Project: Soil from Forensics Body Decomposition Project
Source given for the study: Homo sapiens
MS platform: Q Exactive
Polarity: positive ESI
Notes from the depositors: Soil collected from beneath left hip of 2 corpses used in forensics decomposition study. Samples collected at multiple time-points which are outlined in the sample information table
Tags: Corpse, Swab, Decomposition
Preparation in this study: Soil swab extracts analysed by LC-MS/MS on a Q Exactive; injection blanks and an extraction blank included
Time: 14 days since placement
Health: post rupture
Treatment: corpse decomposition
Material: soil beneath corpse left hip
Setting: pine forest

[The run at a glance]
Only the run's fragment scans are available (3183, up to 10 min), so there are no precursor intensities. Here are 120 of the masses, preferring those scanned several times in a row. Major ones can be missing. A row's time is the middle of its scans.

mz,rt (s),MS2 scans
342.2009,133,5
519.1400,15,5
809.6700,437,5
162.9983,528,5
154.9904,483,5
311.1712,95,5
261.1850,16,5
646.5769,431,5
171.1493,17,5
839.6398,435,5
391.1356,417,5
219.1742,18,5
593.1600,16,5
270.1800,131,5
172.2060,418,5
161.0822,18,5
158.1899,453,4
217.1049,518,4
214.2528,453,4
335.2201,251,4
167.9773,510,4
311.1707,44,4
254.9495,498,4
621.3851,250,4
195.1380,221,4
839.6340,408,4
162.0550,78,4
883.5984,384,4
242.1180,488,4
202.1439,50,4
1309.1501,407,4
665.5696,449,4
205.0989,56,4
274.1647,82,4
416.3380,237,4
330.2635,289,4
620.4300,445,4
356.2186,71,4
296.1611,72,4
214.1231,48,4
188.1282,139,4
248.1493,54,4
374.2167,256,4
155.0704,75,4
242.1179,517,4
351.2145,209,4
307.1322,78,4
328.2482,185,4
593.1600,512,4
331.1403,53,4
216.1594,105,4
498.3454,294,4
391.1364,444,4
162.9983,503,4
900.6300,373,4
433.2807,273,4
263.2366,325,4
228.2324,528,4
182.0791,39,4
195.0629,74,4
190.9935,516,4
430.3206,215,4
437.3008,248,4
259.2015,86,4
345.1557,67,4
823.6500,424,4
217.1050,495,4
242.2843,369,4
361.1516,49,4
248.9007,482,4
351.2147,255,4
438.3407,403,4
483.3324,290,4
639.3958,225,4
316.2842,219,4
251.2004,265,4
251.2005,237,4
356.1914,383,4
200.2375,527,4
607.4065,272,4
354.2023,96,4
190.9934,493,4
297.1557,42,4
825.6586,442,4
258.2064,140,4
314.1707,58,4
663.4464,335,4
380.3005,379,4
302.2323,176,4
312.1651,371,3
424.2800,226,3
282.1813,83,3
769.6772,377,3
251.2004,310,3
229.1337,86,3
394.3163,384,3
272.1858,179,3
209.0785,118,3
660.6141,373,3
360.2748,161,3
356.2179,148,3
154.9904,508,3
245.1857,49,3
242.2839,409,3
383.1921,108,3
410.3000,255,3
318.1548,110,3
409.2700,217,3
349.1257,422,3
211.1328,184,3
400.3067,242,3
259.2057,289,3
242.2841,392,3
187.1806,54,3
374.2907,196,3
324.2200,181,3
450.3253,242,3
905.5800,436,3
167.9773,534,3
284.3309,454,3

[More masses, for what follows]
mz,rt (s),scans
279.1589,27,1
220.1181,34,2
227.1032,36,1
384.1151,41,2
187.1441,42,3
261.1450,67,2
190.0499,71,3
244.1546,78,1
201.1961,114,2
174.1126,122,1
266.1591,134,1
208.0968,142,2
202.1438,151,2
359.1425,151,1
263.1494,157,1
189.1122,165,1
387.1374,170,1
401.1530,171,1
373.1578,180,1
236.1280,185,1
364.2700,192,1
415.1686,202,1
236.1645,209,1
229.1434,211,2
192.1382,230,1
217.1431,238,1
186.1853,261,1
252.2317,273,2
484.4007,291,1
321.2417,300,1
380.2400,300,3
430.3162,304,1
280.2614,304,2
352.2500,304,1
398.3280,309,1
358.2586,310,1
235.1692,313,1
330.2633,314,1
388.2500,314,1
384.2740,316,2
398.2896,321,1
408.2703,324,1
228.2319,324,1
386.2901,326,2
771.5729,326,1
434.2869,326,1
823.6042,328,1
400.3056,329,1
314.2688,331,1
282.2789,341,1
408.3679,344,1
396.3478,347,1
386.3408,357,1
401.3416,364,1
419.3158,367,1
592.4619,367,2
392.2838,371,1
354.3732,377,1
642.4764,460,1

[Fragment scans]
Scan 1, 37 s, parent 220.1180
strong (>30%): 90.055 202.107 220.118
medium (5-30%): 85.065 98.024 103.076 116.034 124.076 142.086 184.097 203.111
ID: pantothenic acid, C9H17NO5, [M+H]+, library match (level 2). SMILES C(O)C(C)(C)C(O)C(=O)NCCC(=O)O.
Peaks:
  85.065: C5H9O+
  90.055: C3H8NO2+
  98.024: C4H4NO2+
  103.076: C5H11O2+ from *C(O)C(C)(C)CO
  116.034: C4H6NO3+ from *C(=O)NCCC(=O)O
  124.076: C7H10NO+
  142.086: C7H12NO2+ (loss of C2H6O3)
  184.097: C9H14NO3+ (loss of 2 H2O)
  202.107: C9H16NO4+ (loss of H2O)
  220.118: precursor

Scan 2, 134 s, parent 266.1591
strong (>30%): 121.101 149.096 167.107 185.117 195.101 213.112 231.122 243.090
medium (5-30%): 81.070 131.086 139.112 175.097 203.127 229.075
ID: [M+NH4]+ of C11H20O6; a weak lead is 2,3-dihydroxyundecanedioic acid, O=C(O)CCCCCCCC(O)C(O)C(=O)O or something close to it.
Ranked candidates for C11H20O6 [M+NH4]+:
  2,3-dihydroxyundecanedioic acid, O=C(O)CCCCCCCC(O)C(O)C(=O)O: 23%
  none of these: 77%
Peaks:
  81.070: C6H9+
  131.086: C10H11+
  139.112: C9H15O+
  149.096: C10H13O+
  167.107: C10H15O2+
  175.097: C8H15O4+ (loss of C3H9NO2)
  185.117: C10H17O3+
  195.101: C11H15O3+
  203.127: C10H19O4+ (loss of CH5NO2)
  213.112: C11H17O4+ (loss of 2 H2O + NH3)
  231.122: C11H19O5+ (loss of H2O + NH3)

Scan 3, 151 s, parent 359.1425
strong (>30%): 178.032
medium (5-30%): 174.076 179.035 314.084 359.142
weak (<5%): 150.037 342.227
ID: [M+H]+ of C19H22N2O3S; best candidate, uncertain: Deacetyl-O-demethyldiltiazem, CN(C)CCN1C(=O)C(O)C(c2ccc(O)cc2)Sc2ccccc21. Class: Benzothiazepines.
Ranked candidates for C19H22N2O3S [M+H]+:
  Deacetyl-O-demethyldiltiazem, CN(C)CCN1C(=O)C(O)C(c2ccc(O)cc2)Sc2ccccc21: 70%
  none of these: 30%
Peaks:
  150.037: C8H8NS+
  178.032: C9H8NOS+
  314.084: C17H16NO3S+ (loss of C2H7N)
  359.142: precursor

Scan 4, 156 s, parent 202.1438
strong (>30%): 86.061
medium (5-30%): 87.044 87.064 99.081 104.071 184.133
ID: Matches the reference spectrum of GABA-C6:0. Formula C10H19NO3, ion [M+H]+, structure CCCCCC(=O)NCCCC(=O)O.
Peaks:
  86.061: C4H8NO+
  87.044: C4H7O2+ from *CCCC(=O)O
  99.081: C6H11O+ from *C(=O)CCCCC
  104.071: C4H10NO2+ from *NCCCC(=O)O

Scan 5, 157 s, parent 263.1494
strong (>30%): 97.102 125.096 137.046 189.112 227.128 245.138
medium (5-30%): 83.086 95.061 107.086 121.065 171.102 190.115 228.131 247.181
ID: [M+H]+ of C12H22O6. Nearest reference: MG 9:1;O2; the fit is partial. Only the carbons, unsaturation and extra oxygens of the chain are known.
Peaks:
  83.086: C6H11+
  97.102: C7H13+
  107.086: C8H11+
  171.102: C9H15O3+ (loss of C3H8O3)
  189.112: C9H17O4+ (loss of C3H6O2)
  227.128: C12H19O4+ (loss of 2 H2O)
  245.138: C12H21O5+ (loss of H2O)

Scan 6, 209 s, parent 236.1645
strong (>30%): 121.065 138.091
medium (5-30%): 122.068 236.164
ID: C14H21NO2, [M+H]+, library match (level 2). SMILES CCCCCC(=O)NCCc1ccc(O)cc1.
Peaks:
  121.065: C8H9O+ from *CCc1ccc(O)cc1
  138.091: C8H12NO+ (loss of C6H10O)
  236.164: precursor

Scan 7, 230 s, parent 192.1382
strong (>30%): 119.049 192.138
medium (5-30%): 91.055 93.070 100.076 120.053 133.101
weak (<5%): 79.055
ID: Tentative: DEET (C12H17NO, [M+H]+), CCN(CC)C(=O)c1cccc(C)c1, or a close isomer. (Benzene and substituted derivatives).
Peaks:
  91.055: C7H7+
  100.076: C5H10NO+ (loss of C7H8)
  119.049: C8H7O+ (loss of C4H11N)
  192.138: precursor

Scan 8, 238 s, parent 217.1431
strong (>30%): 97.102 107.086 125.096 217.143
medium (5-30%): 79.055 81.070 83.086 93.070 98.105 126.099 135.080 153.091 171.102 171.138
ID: [M+H]+ of C11H20O4; best candidate, uncertain: azelaic acid monoethyl ester, CCOC(=O)CCCCCCCC(=O)O.
Ranked candidates for C11H20O4 [M+H]+:
  azelaic acid monoethyl ester, CCOC(=O)CCCCCCCC(=O)O: 55%
  Undecanedioic acid, O=C(O)CCCCCCCCCC(=O)O: 3%
  none of these: 42%
Peaks:
  79.055: C6H7+
  81.070: C6H9+
  83.086: C6H11+
  93.070: C7H9+
  97.102: C7H13+
  107.086: C8H11+
  135.080: C9H11O+
  153.091: C9H13O2+
  171.102: C9H15O3+ (loss of C2H6O)
  171.138: C10H19O2+ (loss of CH2O2)
  217.143: precursor

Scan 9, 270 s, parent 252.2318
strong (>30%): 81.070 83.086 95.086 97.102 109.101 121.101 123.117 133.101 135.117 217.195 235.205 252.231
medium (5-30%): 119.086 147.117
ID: A weak lead: FA 16:2 amide, C16H29NO, [M+H]+.
Peaks:
  81.070: C6H9+
  83.086: C6H11+
  95.086: C7H11+
  97.102: C7H13+
  109.101: C8H13+
  119.086: C9H11+
  123.117: C9H15+
  135.117: C10H15+
  217.195: C16H25+ (loss of H2O + NH3)
  235.205: C16H27O+ (loss of NH3)
  252.231: precursor

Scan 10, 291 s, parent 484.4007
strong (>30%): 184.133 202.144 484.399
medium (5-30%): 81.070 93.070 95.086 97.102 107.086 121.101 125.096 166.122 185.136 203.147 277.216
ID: A weak lead: Cer 28:2;O4, C28H53NO5, [M+H]+.
Peaks:
  81.070: C6H9+
  93.070: C7H9+
  95.086: C7H11+
  97.102: C7H13+
  107.086: C8H11+
  166.122: C10H16NO+
  184.133: C10H18NO2+
  202.144: C10H20NO3+
  484.399: precursor

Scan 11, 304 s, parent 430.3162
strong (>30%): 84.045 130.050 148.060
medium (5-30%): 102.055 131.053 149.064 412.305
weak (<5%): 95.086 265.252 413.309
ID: [M+H]+ of C23H43NO6; a weak lead is 2-(12-hydroxyoctadecanoylamino)pentanedioic acid, CCCCCCC(O)CCCCCCCCCCC(=O)NC(CCC(=O)O)C(=O)O or something close to it. Class: Carboxylic acids and derivatives.
Ranked candidates for C23H43NO6 [M+H]+:
  2-(12-hydroxyoctadecanoylamino)pentanedioic acid, CCCCCCC(O)CCCCCCCCCCC(=O)NC(CCC(=O)O)C(=O)O: 33%
  3-hydroxyoctadecanoyl glutamic acid, CCCCCCCCCCCCCCCC(O)CC(=O)NC(CCC(=O)O)C(=O)O (in silico): 6%
  none of these: 61%
Peaks:
  84.045: C4H6NO+
  95.086: C7H11+
  102.055: C4H8NO2+
  130.050: C5H8NO3+
  148.060: C5H10NO4+
  265.252: C18H33O+
  412.305: C23H42NO5+ (loss of H2O)

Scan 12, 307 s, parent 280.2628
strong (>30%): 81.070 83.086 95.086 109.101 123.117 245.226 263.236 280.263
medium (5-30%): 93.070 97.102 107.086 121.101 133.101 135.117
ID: Likely the lipid FA 18:2 amide (C18H33NO, [M+H]+).
Peaks:
  81.070: C6H9+
  83.086: C6H11+
  93.070: C7H9+
  95.086: C7H11+
  97.102: C7H13+
  107.086: C8H11+
  109.101: C8H13+
  123.117: C9H15+
  135.117: C10H15+
  245.226: C18H29+ (loss of H2O + NH3)
  263.236: C18H31O+ (loss of NH3)
  280.263: precursor

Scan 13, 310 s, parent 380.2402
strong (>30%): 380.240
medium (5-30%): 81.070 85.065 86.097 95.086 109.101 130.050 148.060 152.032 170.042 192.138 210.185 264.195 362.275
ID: Likely 2-(tetradecanoylamino)pentanedioic acid, CCCCCCCCCCCCCC(=O)NC(CCC(=O)O)C(=O)O or a close isomer (C19H35NO5, [M+Na]+). Another ion of the same compound would help confirm this.
Peaks:
  81.070: C6H9+
  85.065: C5H9O+
  86.097: C5H12N+
  95.086: C7H11+
  109.101: C8H13+
  130.050: C5H8NO3+
  148.060: C5H10NO4+
  152.032: C5H7NNaO3+
  170.042: C5H9NNaO4+
  192.138: C12H18NO+
  210.185: C13H24NO+
  264.195: C16H26NO2+
  380.240: precursor

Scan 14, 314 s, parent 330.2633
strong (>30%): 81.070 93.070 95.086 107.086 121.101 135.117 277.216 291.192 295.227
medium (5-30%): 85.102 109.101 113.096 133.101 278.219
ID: [M+NH4]+ of C18H32O4; a weak lead is CCCCCC1OC1CC1OC1CCCCCCCC(=O)O or something close to it.
Ranked candidates for C18H32O4 [M+NH4]+:
  CCCCCC1OC1CC1OC1CCCCCCCC(=O)O: 41%
  none of these: 59%
Peaks:
  81.070: C6H9+
  85.102: C6H13+
  93.070: C7H9+
  95.086: C7H11+
  107.086: C8H11+
  109.101: C8H13+
  113.096: C7H13O+
  135.117: C10H15+
  277.216: C18H29O2+ (loss of 2 H2O + NH3)
  295.227: C18H31O3+ (loss of H2O + NH3)

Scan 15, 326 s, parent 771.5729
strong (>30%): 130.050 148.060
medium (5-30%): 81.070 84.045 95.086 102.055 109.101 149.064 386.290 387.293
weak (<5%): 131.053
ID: Likely N-Palmitoyl glutamic acid, CCCCCCCCCCCCCCCC(=O)NC(CCC(=O)O)C(=O)O or a close isomer (C21H39NO5, [2M+H]+). Class: Carboxylic acids and derivatives. Another ion of the same compound would help confirm this.
Peaks:
  81.070: C6H9+
  84.045: C4H6NO+
  95.086: C7H11+
  102.055: C4H8NO2+
  109.101: C8H13+
  130.050: C5H8NO3+
  148.060: C5H10NO4+
  386.290: C21H40NO5+

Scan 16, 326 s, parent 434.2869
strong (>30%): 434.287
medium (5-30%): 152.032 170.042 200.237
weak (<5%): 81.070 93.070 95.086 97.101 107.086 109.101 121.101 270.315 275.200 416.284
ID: A weak lead: FA 18:1 amide of glutamic acid, C23H41NO5, [M+Na]+. Another ion of the same compound would help confirm this.
Peaks:
  81.070: C6H9+
  93.070: C7H9+
  95.086: C7H11+
  97.101: C7H13+
  107.086: C8H11+
  109.101: C8H13+
  152.032: C5H7NNaO3+
  170.042: C5H9NNaO4+
  200.237: C13H30N+
  275.200: C18H27O2+
  434.287: precursor

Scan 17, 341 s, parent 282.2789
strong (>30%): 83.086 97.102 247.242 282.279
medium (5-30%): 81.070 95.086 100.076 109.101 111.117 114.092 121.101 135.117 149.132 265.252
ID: A weak lead: FA 18:1 amide, C18H35NO, [M+H]+.
Peaks:
  81.070: C6H9+
  83.086: C6H11+
  95.086: C7H11+
  97.102: C7H13+
  100.076: C5H10NO+
  109.101: C8H13+
  111.117: C8H15+
  114.092: C6H12NO+
  135.117: C10H15+
  149.132: C11H17+
  247.242: C18H31+ (loss of H2O + NH3)
  265.252: C18H33O+ (loss of NH3)
  282.279: precursor

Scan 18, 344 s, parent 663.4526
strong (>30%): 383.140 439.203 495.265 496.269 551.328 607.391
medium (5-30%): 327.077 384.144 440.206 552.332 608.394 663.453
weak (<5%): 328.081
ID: [M+H]+, C42H63O4P, CC(C)(C)c1ccc(OP(=O)(Oc2ccc(C(C)(C)C)cc2C(C)(C)C)Oc2ccc(C(C)(C)C)cc2C(C)(C)C)c(C(C)(C)C)c1, Tris(2,4-di-tert-butylphenyl)phosphate [level 2].
Peaks:
  327.077: C18H16O4P+
  383.140: C22H24O4P+
  439.203: C26H32O4P+
  495.265: C30H40O4P+
  551.328: C34H48O4P+
  607.391: C38H56O4P+ (loss of C4H8)
  663.453: precursor

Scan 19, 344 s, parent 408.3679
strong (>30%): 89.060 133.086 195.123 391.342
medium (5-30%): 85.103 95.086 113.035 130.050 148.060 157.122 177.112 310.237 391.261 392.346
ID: [M+NH4]+ of C22H46O5; a weak lead is 2-[2-[2-(2-tetradecoxyethoxy)ethoxy]ethoxy]ethanol, CCCCCCCCCCCCCCOCCOCCOCCOCCO or something close to it. Class: Organooxygen compounds.
Peaks:
  95.086: C7H11+
  157.122: C9H17O2+
  195.123: C8H19O5+
  391.342: C22H47O5+ (loss of NH3)

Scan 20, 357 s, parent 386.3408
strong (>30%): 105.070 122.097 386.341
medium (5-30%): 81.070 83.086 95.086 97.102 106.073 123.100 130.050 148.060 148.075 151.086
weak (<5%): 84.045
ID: A weak lead: FA 18:1 amide of phenethylamine, C26H43NO, [M+H]+.
Peaks:
  81.070: C6H9+
  83.086: C6H11+
  84.045: C4H6NO+
  95.086: C7H11+
  97.102: C7H13+
  105.070: C8H9+
  122.097: C8H12N+
  148.075: C9H10NO+
  386.341: precursor

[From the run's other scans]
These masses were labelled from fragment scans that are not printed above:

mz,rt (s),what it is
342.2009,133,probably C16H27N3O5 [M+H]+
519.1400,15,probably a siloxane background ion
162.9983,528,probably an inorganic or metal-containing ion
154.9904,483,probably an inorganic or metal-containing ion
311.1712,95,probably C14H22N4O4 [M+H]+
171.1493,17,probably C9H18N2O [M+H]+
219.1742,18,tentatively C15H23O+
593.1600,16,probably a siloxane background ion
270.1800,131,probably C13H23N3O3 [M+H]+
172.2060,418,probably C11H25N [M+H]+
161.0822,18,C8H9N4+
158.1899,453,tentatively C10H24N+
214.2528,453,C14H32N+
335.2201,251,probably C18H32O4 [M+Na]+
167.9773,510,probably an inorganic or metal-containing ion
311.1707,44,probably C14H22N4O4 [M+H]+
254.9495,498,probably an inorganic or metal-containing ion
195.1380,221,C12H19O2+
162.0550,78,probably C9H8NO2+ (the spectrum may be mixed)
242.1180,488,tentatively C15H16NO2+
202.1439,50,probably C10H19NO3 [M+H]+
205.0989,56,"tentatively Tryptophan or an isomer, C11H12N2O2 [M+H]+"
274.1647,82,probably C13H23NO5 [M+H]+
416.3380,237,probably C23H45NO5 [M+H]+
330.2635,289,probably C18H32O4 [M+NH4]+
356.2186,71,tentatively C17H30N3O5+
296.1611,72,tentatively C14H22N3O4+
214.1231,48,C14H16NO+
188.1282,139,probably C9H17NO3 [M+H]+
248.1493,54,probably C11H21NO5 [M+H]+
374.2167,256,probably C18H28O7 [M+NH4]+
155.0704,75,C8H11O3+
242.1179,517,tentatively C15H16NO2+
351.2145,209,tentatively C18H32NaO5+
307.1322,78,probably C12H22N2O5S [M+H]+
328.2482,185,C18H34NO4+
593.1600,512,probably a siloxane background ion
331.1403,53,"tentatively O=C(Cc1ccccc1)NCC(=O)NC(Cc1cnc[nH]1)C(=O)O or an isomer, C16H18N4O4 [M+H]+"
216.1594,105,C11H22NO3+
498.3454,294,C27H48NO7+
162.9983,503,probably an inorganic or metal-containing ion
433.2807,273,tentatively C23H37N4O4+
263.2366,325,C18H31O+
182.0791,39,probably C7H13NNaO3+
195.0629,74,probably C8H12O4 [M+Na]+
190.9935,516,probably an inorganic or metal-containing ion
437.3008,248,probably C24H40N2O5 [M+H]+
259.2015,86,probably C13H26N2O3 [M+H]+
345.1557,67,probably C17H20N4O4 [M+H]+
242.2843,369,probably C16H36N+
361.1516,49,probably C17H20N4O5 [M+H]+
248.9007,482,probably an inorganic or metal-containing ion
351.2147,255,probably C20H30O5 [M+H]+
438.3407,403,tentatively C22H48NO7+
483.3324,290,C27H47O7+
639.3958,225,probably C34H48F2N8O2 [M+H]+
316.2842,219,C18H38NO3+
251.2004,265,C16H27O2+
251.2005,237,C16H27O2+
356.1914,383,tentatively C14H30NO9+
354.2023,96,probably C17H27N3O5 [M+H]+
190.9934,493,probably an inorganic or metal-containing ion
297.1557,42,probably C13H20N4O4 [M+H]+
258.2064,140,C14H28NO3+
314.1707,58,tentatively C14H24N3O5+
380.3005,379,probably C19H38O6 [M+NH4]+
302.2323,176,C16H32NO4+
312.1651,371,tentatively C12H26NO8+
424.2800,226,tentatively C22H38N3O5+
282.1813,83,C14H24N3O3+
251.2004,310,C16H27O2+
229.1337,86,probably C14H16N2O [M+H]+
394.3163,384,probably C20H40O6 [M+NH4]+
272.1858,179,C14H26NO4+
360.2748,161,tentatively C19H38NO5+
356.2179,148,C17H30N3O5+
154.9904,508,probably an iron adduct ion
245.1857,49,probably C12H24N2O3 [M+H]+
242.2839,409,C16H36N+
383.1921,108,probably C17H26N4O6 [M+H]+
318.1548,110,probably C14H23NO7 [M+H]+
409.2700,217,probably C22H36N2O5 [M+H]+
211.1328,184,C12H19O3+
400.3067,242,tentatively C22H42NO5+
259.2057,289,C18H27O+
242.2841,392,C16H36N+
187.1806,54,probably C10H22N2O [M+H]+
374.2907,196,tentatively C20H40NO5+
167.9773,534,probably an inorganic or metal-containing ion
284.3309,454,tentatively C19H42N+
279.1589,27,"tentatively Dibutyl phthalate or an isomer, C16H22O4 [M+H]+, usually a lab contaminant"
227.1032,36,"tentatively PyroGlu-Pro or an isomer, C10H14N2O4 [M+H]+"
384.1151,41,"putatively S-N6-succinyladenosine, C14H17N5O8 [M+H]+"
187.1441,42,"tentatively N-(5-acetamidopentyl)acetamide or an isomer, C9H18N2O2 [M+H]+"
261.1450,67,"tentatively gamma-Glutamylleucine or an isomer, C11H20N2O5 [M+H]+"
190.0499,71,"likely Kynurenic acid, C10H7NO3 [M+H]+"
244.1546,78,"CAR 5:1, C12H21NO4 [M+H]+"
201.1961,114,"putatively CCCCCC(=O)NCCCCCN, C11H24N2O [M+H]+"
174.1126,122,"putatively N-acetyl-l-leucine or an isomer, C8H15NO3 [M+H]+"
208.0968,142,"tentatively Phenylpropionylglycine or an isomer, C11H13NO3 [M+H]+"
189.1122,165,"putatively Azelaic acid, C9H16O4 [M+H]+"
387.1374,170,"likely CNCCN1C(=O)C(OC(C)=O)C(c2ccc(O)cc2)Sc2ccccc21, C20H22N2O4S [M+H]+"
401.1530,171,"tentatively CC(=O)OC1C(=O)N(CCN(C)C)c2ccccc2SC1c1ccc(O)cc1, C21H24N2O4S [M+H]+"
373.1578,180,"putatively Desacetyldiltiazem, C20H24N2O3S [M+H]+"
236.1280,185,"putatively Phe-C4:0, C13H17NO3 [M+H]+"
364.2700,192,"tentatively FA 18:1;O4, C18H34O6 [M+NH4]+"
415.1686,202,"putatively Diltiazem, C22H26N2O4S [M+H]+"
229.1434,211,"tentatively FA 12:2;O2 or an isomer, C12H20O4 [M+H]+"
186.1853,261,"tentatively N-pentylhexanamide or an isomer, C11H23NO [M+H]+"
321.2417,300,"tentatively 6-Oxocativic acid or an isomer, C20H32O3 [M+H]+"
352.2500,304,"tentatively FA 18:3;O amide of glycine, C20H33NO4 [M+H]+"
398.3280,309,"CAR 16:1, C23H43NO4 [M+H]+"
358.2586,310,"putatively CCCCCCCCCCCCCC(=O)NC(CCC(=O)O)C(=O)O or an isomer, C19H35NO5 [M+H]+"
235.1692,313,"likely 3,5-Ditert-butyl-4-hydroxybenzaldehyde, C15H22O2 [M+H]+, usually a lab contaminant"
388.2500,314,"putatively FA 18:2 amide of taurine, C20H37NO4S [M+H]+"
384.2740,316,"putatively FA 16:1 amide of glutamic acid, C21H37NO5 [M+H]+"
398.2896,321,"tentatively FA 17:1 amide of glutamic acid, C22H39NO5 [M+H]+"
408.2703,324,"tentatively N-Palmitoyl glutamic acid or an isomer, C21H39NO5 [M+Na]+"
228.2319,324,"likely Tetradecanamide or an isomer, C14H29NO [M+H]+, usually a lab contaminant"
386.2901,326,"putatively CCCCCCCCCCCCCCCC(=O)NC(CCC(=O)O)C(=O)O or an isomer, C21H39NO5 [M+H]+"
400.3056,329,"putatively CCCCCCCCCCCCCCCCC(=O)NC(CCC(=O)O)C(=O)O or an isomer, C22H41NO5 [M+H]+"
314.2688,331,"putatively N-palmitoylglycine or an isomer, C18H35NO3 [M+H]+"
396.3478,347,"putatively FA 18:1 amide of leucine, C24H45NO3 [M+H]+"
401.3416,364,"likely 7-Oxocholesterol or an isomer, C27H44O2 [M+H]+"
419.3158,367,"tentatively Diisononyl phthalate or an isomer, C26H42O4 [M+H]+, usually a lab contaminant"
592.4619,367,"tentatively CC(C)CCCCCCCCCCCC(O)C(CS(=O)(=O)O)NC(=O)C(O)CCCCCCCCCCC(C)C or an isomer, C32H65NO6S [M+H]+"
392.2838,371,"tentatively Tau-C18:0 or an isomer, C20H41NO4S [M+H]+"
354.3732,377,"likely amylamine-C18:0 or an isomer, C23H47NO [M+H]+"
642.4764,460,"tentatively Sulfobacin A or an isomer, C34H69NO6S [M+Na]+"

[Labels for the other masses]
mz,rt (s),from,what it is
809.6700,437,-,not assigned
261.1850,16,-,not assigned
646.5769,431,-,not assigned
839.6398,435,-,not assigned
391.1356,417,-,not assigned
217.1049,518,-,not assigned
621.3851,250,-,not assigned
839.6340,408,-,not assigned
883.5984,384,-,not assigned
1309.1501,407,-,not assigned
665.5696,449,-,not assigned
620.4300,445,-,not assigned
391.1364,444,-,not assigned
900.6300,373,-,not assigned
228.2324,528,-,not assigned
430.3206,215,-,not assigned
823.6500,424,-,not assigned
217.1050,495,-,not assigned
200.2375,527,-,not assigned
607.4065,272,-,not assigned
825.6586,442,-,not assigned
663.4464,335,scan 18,"putatively Tris(2,4-di-tert-butylphenyl)phosphate, C42H63O4P [M+H]+, usually a lab contaminant"
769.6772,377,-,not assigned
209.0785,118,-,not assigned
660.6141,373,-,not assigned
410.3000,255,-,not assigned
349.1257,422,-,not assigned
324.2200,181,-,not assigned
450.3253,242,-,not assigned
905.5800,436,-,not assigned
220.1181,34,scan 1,"putatively pantothenic acid, C9H17NO5 [M+H]+"
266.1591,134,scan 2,"tentatively 2,3-dihydroxyundecanedioic acid or an isomer, C11H20O6 [M+NH4]+"
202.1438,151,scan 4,"putatively GABA-C6:0, C10H19NO3 [M+H]+"
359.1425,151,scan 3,"tentatively Deacetyl-O-demethyldiltiazem, C19H22N2O3S [M+H]+"
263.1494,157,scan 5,"tentatively MG 9:1;O2 or an isomer, C12H22O6 [M+H]+"
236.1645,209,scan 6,"putatively CCCCCC(=O)NCCc1ccc(O)cc1, C14H21NO2 [M+H]+"
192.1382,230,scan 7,"tentatively DEET or an isomer, C12H17NO [M+H]+"
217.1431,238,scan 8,"tentatively azelaic acid monoethyl ester, C11H20O4 [M+H]+"
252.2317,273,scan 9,"tentatively FA 16:2 amide, C16H29NO [M+H]+"
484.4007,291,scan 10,"tentatively Cer 28:2;O4, C28H53NO5 [M+H]+"
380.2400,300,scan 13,"likely 2-(tetradecanoylamino)pentanedioic acid or an isomer, C19H35NO5 [M+Na]+"
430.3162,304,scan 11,"tentatively 2-(12-hydroxyoctadecanoylamino)pentanedioic acid or an isomer, C23H43NO6 [M+H]+"
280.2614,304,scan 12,"likely FA 18:2 amide, C18H33NO [M+H]+"
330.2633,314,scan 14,"tentatively CCCCCC1OC1CC1OC1CCCCCCCC(=O)O or an isomer, C18H32O4 [M+NH4]+"
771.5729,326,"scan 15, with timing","likely N-Palmitoyl glutamic acid or an isomer, C21H39NO5 [2M+H]+, though it may just be [2M+H]+ of the molecule that gives 386.2901 (putatively CCCCCCCCCCCCCCCC(=O)NC(CCC(=O)O)C(=O)O or an isomer)"
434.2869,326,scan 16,"tentatively FA 18:1 amide of glutamic acid, C23H41NO5 [M+Na]+"
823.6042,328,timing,probably [2M+H]+ of the molecule that gives 434.2869 (tentatively FA 18:1 amide of glutamic acid)
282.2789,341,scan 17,"tentatively FA 18:1 amide, C18H35NO [M+H]+, usually a lab contaminant"
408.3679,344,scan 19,"tentatively 2-[2-[2-(2-tetradecoxyethoxy)ethoxy]ethoxy]ethanol or an isomer, C22H46O5 [M+NH4]+, usually a lab contaminant"
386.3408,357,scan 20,"tentatively FA 18:1 amide of phenethylamine, C26H43NO [M+H]+"

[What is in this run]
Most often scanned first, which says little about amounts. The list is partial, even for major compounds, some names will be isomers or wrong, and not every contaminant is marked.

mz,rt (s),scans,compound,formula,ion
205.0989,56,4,tentatively Tryptophan or an isomer,C11H12N2O2,[M+H]+
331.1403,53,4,tentatively O=C(Cc1ccccc1)NCC(=O)NC(Cc1cnc[nH]1)C(=O)O or an isomer,C16H18N4O4,[M+H]+
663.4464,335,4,"putatively Tris(2,4-di-tert-butylphenyl)phosphate, usually a lab contaminant",C42H63O4P,[M+H]+
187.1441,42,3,tentatively N-(5-acetamidopentyl)acetamide or an isomer,C9H18N2O2,[M+H]+
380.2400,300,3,likely 2-(tetradecanoylamino)pentanedioic acid or an isomer,C19H35NO5,[M+Na]+
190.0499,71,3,likely Kynurenic acid,C10H7NO3,[M+H]+
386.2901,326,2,putatively CCCCCCCCCCCCCCCC(=O)NC(CCC(=O)O)C(=O)O or an isomer,C21H39NO5,[M+H]+
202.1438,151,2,putatively GABA-C6:0,C10H19NO3,[M+H]+
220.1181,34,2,putatively pantothenic acid,C9H17NO5,[M+H]+
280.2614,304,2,likely FA 18:2 amide,C18H33NO,[M+H]+
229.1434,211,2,tentatively FA 12:2;O2 or an isomer,C12H20O4,[M+H]+
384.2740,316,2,putatively FA 16:1 amide of glutamic acid,C21H37NO5,[M+H]+
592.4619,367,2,tentatively CC(C)CCCCCCCCCCCC(O)C(CS(=O)(=O)O)NC(=O)C(O)CCCCCCCCCCC(C)C or an isomer,C32H65NO6S,[M+H]+
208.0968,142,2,tentatively Phenylpropionylglycine or an isomer,C11H13NO3,[M+H]+
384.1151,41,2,putatively S-N6-succinyladenosine,C14H17N5O8,[M+H]+
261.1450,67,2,tentatively gamma-Glutamylleucine or an isomer,C11H20N2O5,[M+H]+
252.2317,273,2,tentatively FA 16:2 amide,C16H29NO,[M+H]+
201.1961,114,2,putatively CCCCCC(=O)NCCCCCN,C11H24N2O,[M+H]+
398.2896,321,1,tentatively FA 17:1 amide of glutamic acid,C22H39NO5,[M+H]+
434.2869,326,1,tentatively FA 18:1 amide of glutamic acid,C23H41NO5,[M+Na]+
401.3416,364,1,likely 7-Oxocholesterol or an isomer,C27H44O2,[M+H]+
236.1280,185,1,putatively Phe-C4:0,C13H17NO3,[M+H]+
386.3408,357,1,tentatively FA 18:1 amide of phenethylamine,C26H43NO,[M+H]+
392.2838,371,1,tentatively Tau-C18:0 or an isomer,C20H41NO4S,[M+H]+
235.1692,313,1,"likely 3,5-Ditert-butyl-4-hydroxybenzaldehyde, usually a lab contaminant",C15H22O2,[M+H]+
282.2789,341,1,"tentatively FA 18:1 amide, usually a lab contaminant",C18H35NO,[M+H]+
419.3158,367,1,"tentatively Diisononyl phthalate or an isomer, usually a lab contaminant",C26H42O4,[M+H]+
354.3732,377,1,likely amylamine-C18:0 or an isomer,C23H47NO,[M+H]+
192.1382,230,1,tentatively DEET or an isomer,C12H17NO,[M+H]+
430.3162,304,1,tentatively 2-(12-hydroxyoctadecanoylamino)pentanedioic acid or an isomer,C23H43NO6,[M+H]+
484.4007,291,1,tentatively Cer 28:2;O4,C28H53NO5,[M+H]+
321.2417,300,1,tentatively 6-Oxocativic acid or an isomer,C20H32O3,[M+H]+
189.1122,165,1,putatively Azelaic acid,C9H16O4,[M+H]+
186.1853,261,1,tentatively N-pentylhexanamide or an isomer,C11H23NO,[M+H]+
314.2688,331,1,putatively N-palmitoylglycine or an isomer,C18H35NO3,[M+H]+
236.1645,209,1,putatively CCCCCC(=O)NCCc1ccc(O)cc1,C14H21NO2,[M+H]+
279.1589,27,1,"tentatively Dibutyl phthalate or an isomer, usually a lab contaminant",C16H22O4,[M+H]+
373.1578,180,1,putatively Desacetyldiltiazem,C20H24N2O3S,[M+H]+
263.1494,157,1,tentatively MG 9:1;O2 or an isomer,C12H22O6,[M+H]+
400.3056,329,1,putatively CCCCCCCCCCCCCCCCC(=O)NC(CCC(=O)O)C(=O)O or an isomer,C22H41NO5,[M+H]+
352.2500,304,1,tentatively FA 18:3;O amide of glycine,C20H33NO4,[M+H]+
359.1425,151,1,tentatively Deacetyl-O-demethyldiltiazem,C19H22N2O3S,[M+H]+
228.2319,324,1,"likely Tetradecanamide or an isomer, usually a lab contaminant",C14H29NO,[M+H]+
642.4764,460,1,tentatively Sulfobacin A or an isomer,C34H69NO6S,[M+Na]+
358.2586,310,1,putatively CCCCCCCCCCCCCC(=O)NC(CCC(=O)O)C(=O)O or an isomer,C19H35NO5,[M+H]+
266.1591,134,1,"tentatively 2,3-dihydroxyundecanedioic acid or an isomer",C11H20O6,[M+NH4]+
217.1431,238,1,tentatively azelaic acid monoethyl ester,C11H20O4,[M+H]+
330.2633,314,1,tentatively CCCCCC1OC1CC1OC1CCCCCCCC(=O)O or an isomer,C18H32O4,[M+NH4]+
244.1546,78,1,CAR 5:1,C12H21NO4,[M+H]+
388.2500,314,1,putatively FA 18:2 amide of taurine,C20H37NO4S,[M+H]+
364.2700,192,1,tentatively FA 18:1;O4,C18H34O6,[M+NH4]+
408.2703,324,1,tentatively N-Palmitoyl glutamic acid or an isomer,C21H39NO5,[M+Na]+
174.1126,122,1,putatively N-acetyl-l-leucine or an isomer,C8H15NO3,[M+H]+
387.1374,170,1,likely CNCCN1C(=O)C(OC(C)=O)C(c2ccc(O)cc2)Sc2ccccc21,C20H22N2O4S,[M+H]+
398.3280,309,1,CAR 16:1,C23H43NO4,[M+H]+
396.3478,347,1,putatively FA 18:1 amide of leucine,C24H45NO3,[M+H]+
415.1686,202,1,putatively Diltiazem,C22H26N2O4S,[M+H]+
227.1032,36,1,tentatively PyroGlu-Pro or an isomer,C10H14N2O4,[M+H]+
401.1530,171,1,tentatively CC(=O)OC1C(=O)N(CCN(C)C)c2ccccc2SC1c1ccc(O)cc1,C21H24N2O4S,[M+H]+
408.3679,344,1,"tentatively 2-[2-[2-(2-tetradecoxyethoxy)ethoxy]ethoxy]ethanol or an isomer, usually a lab contaminant",C22H46O5,[M+NH4]+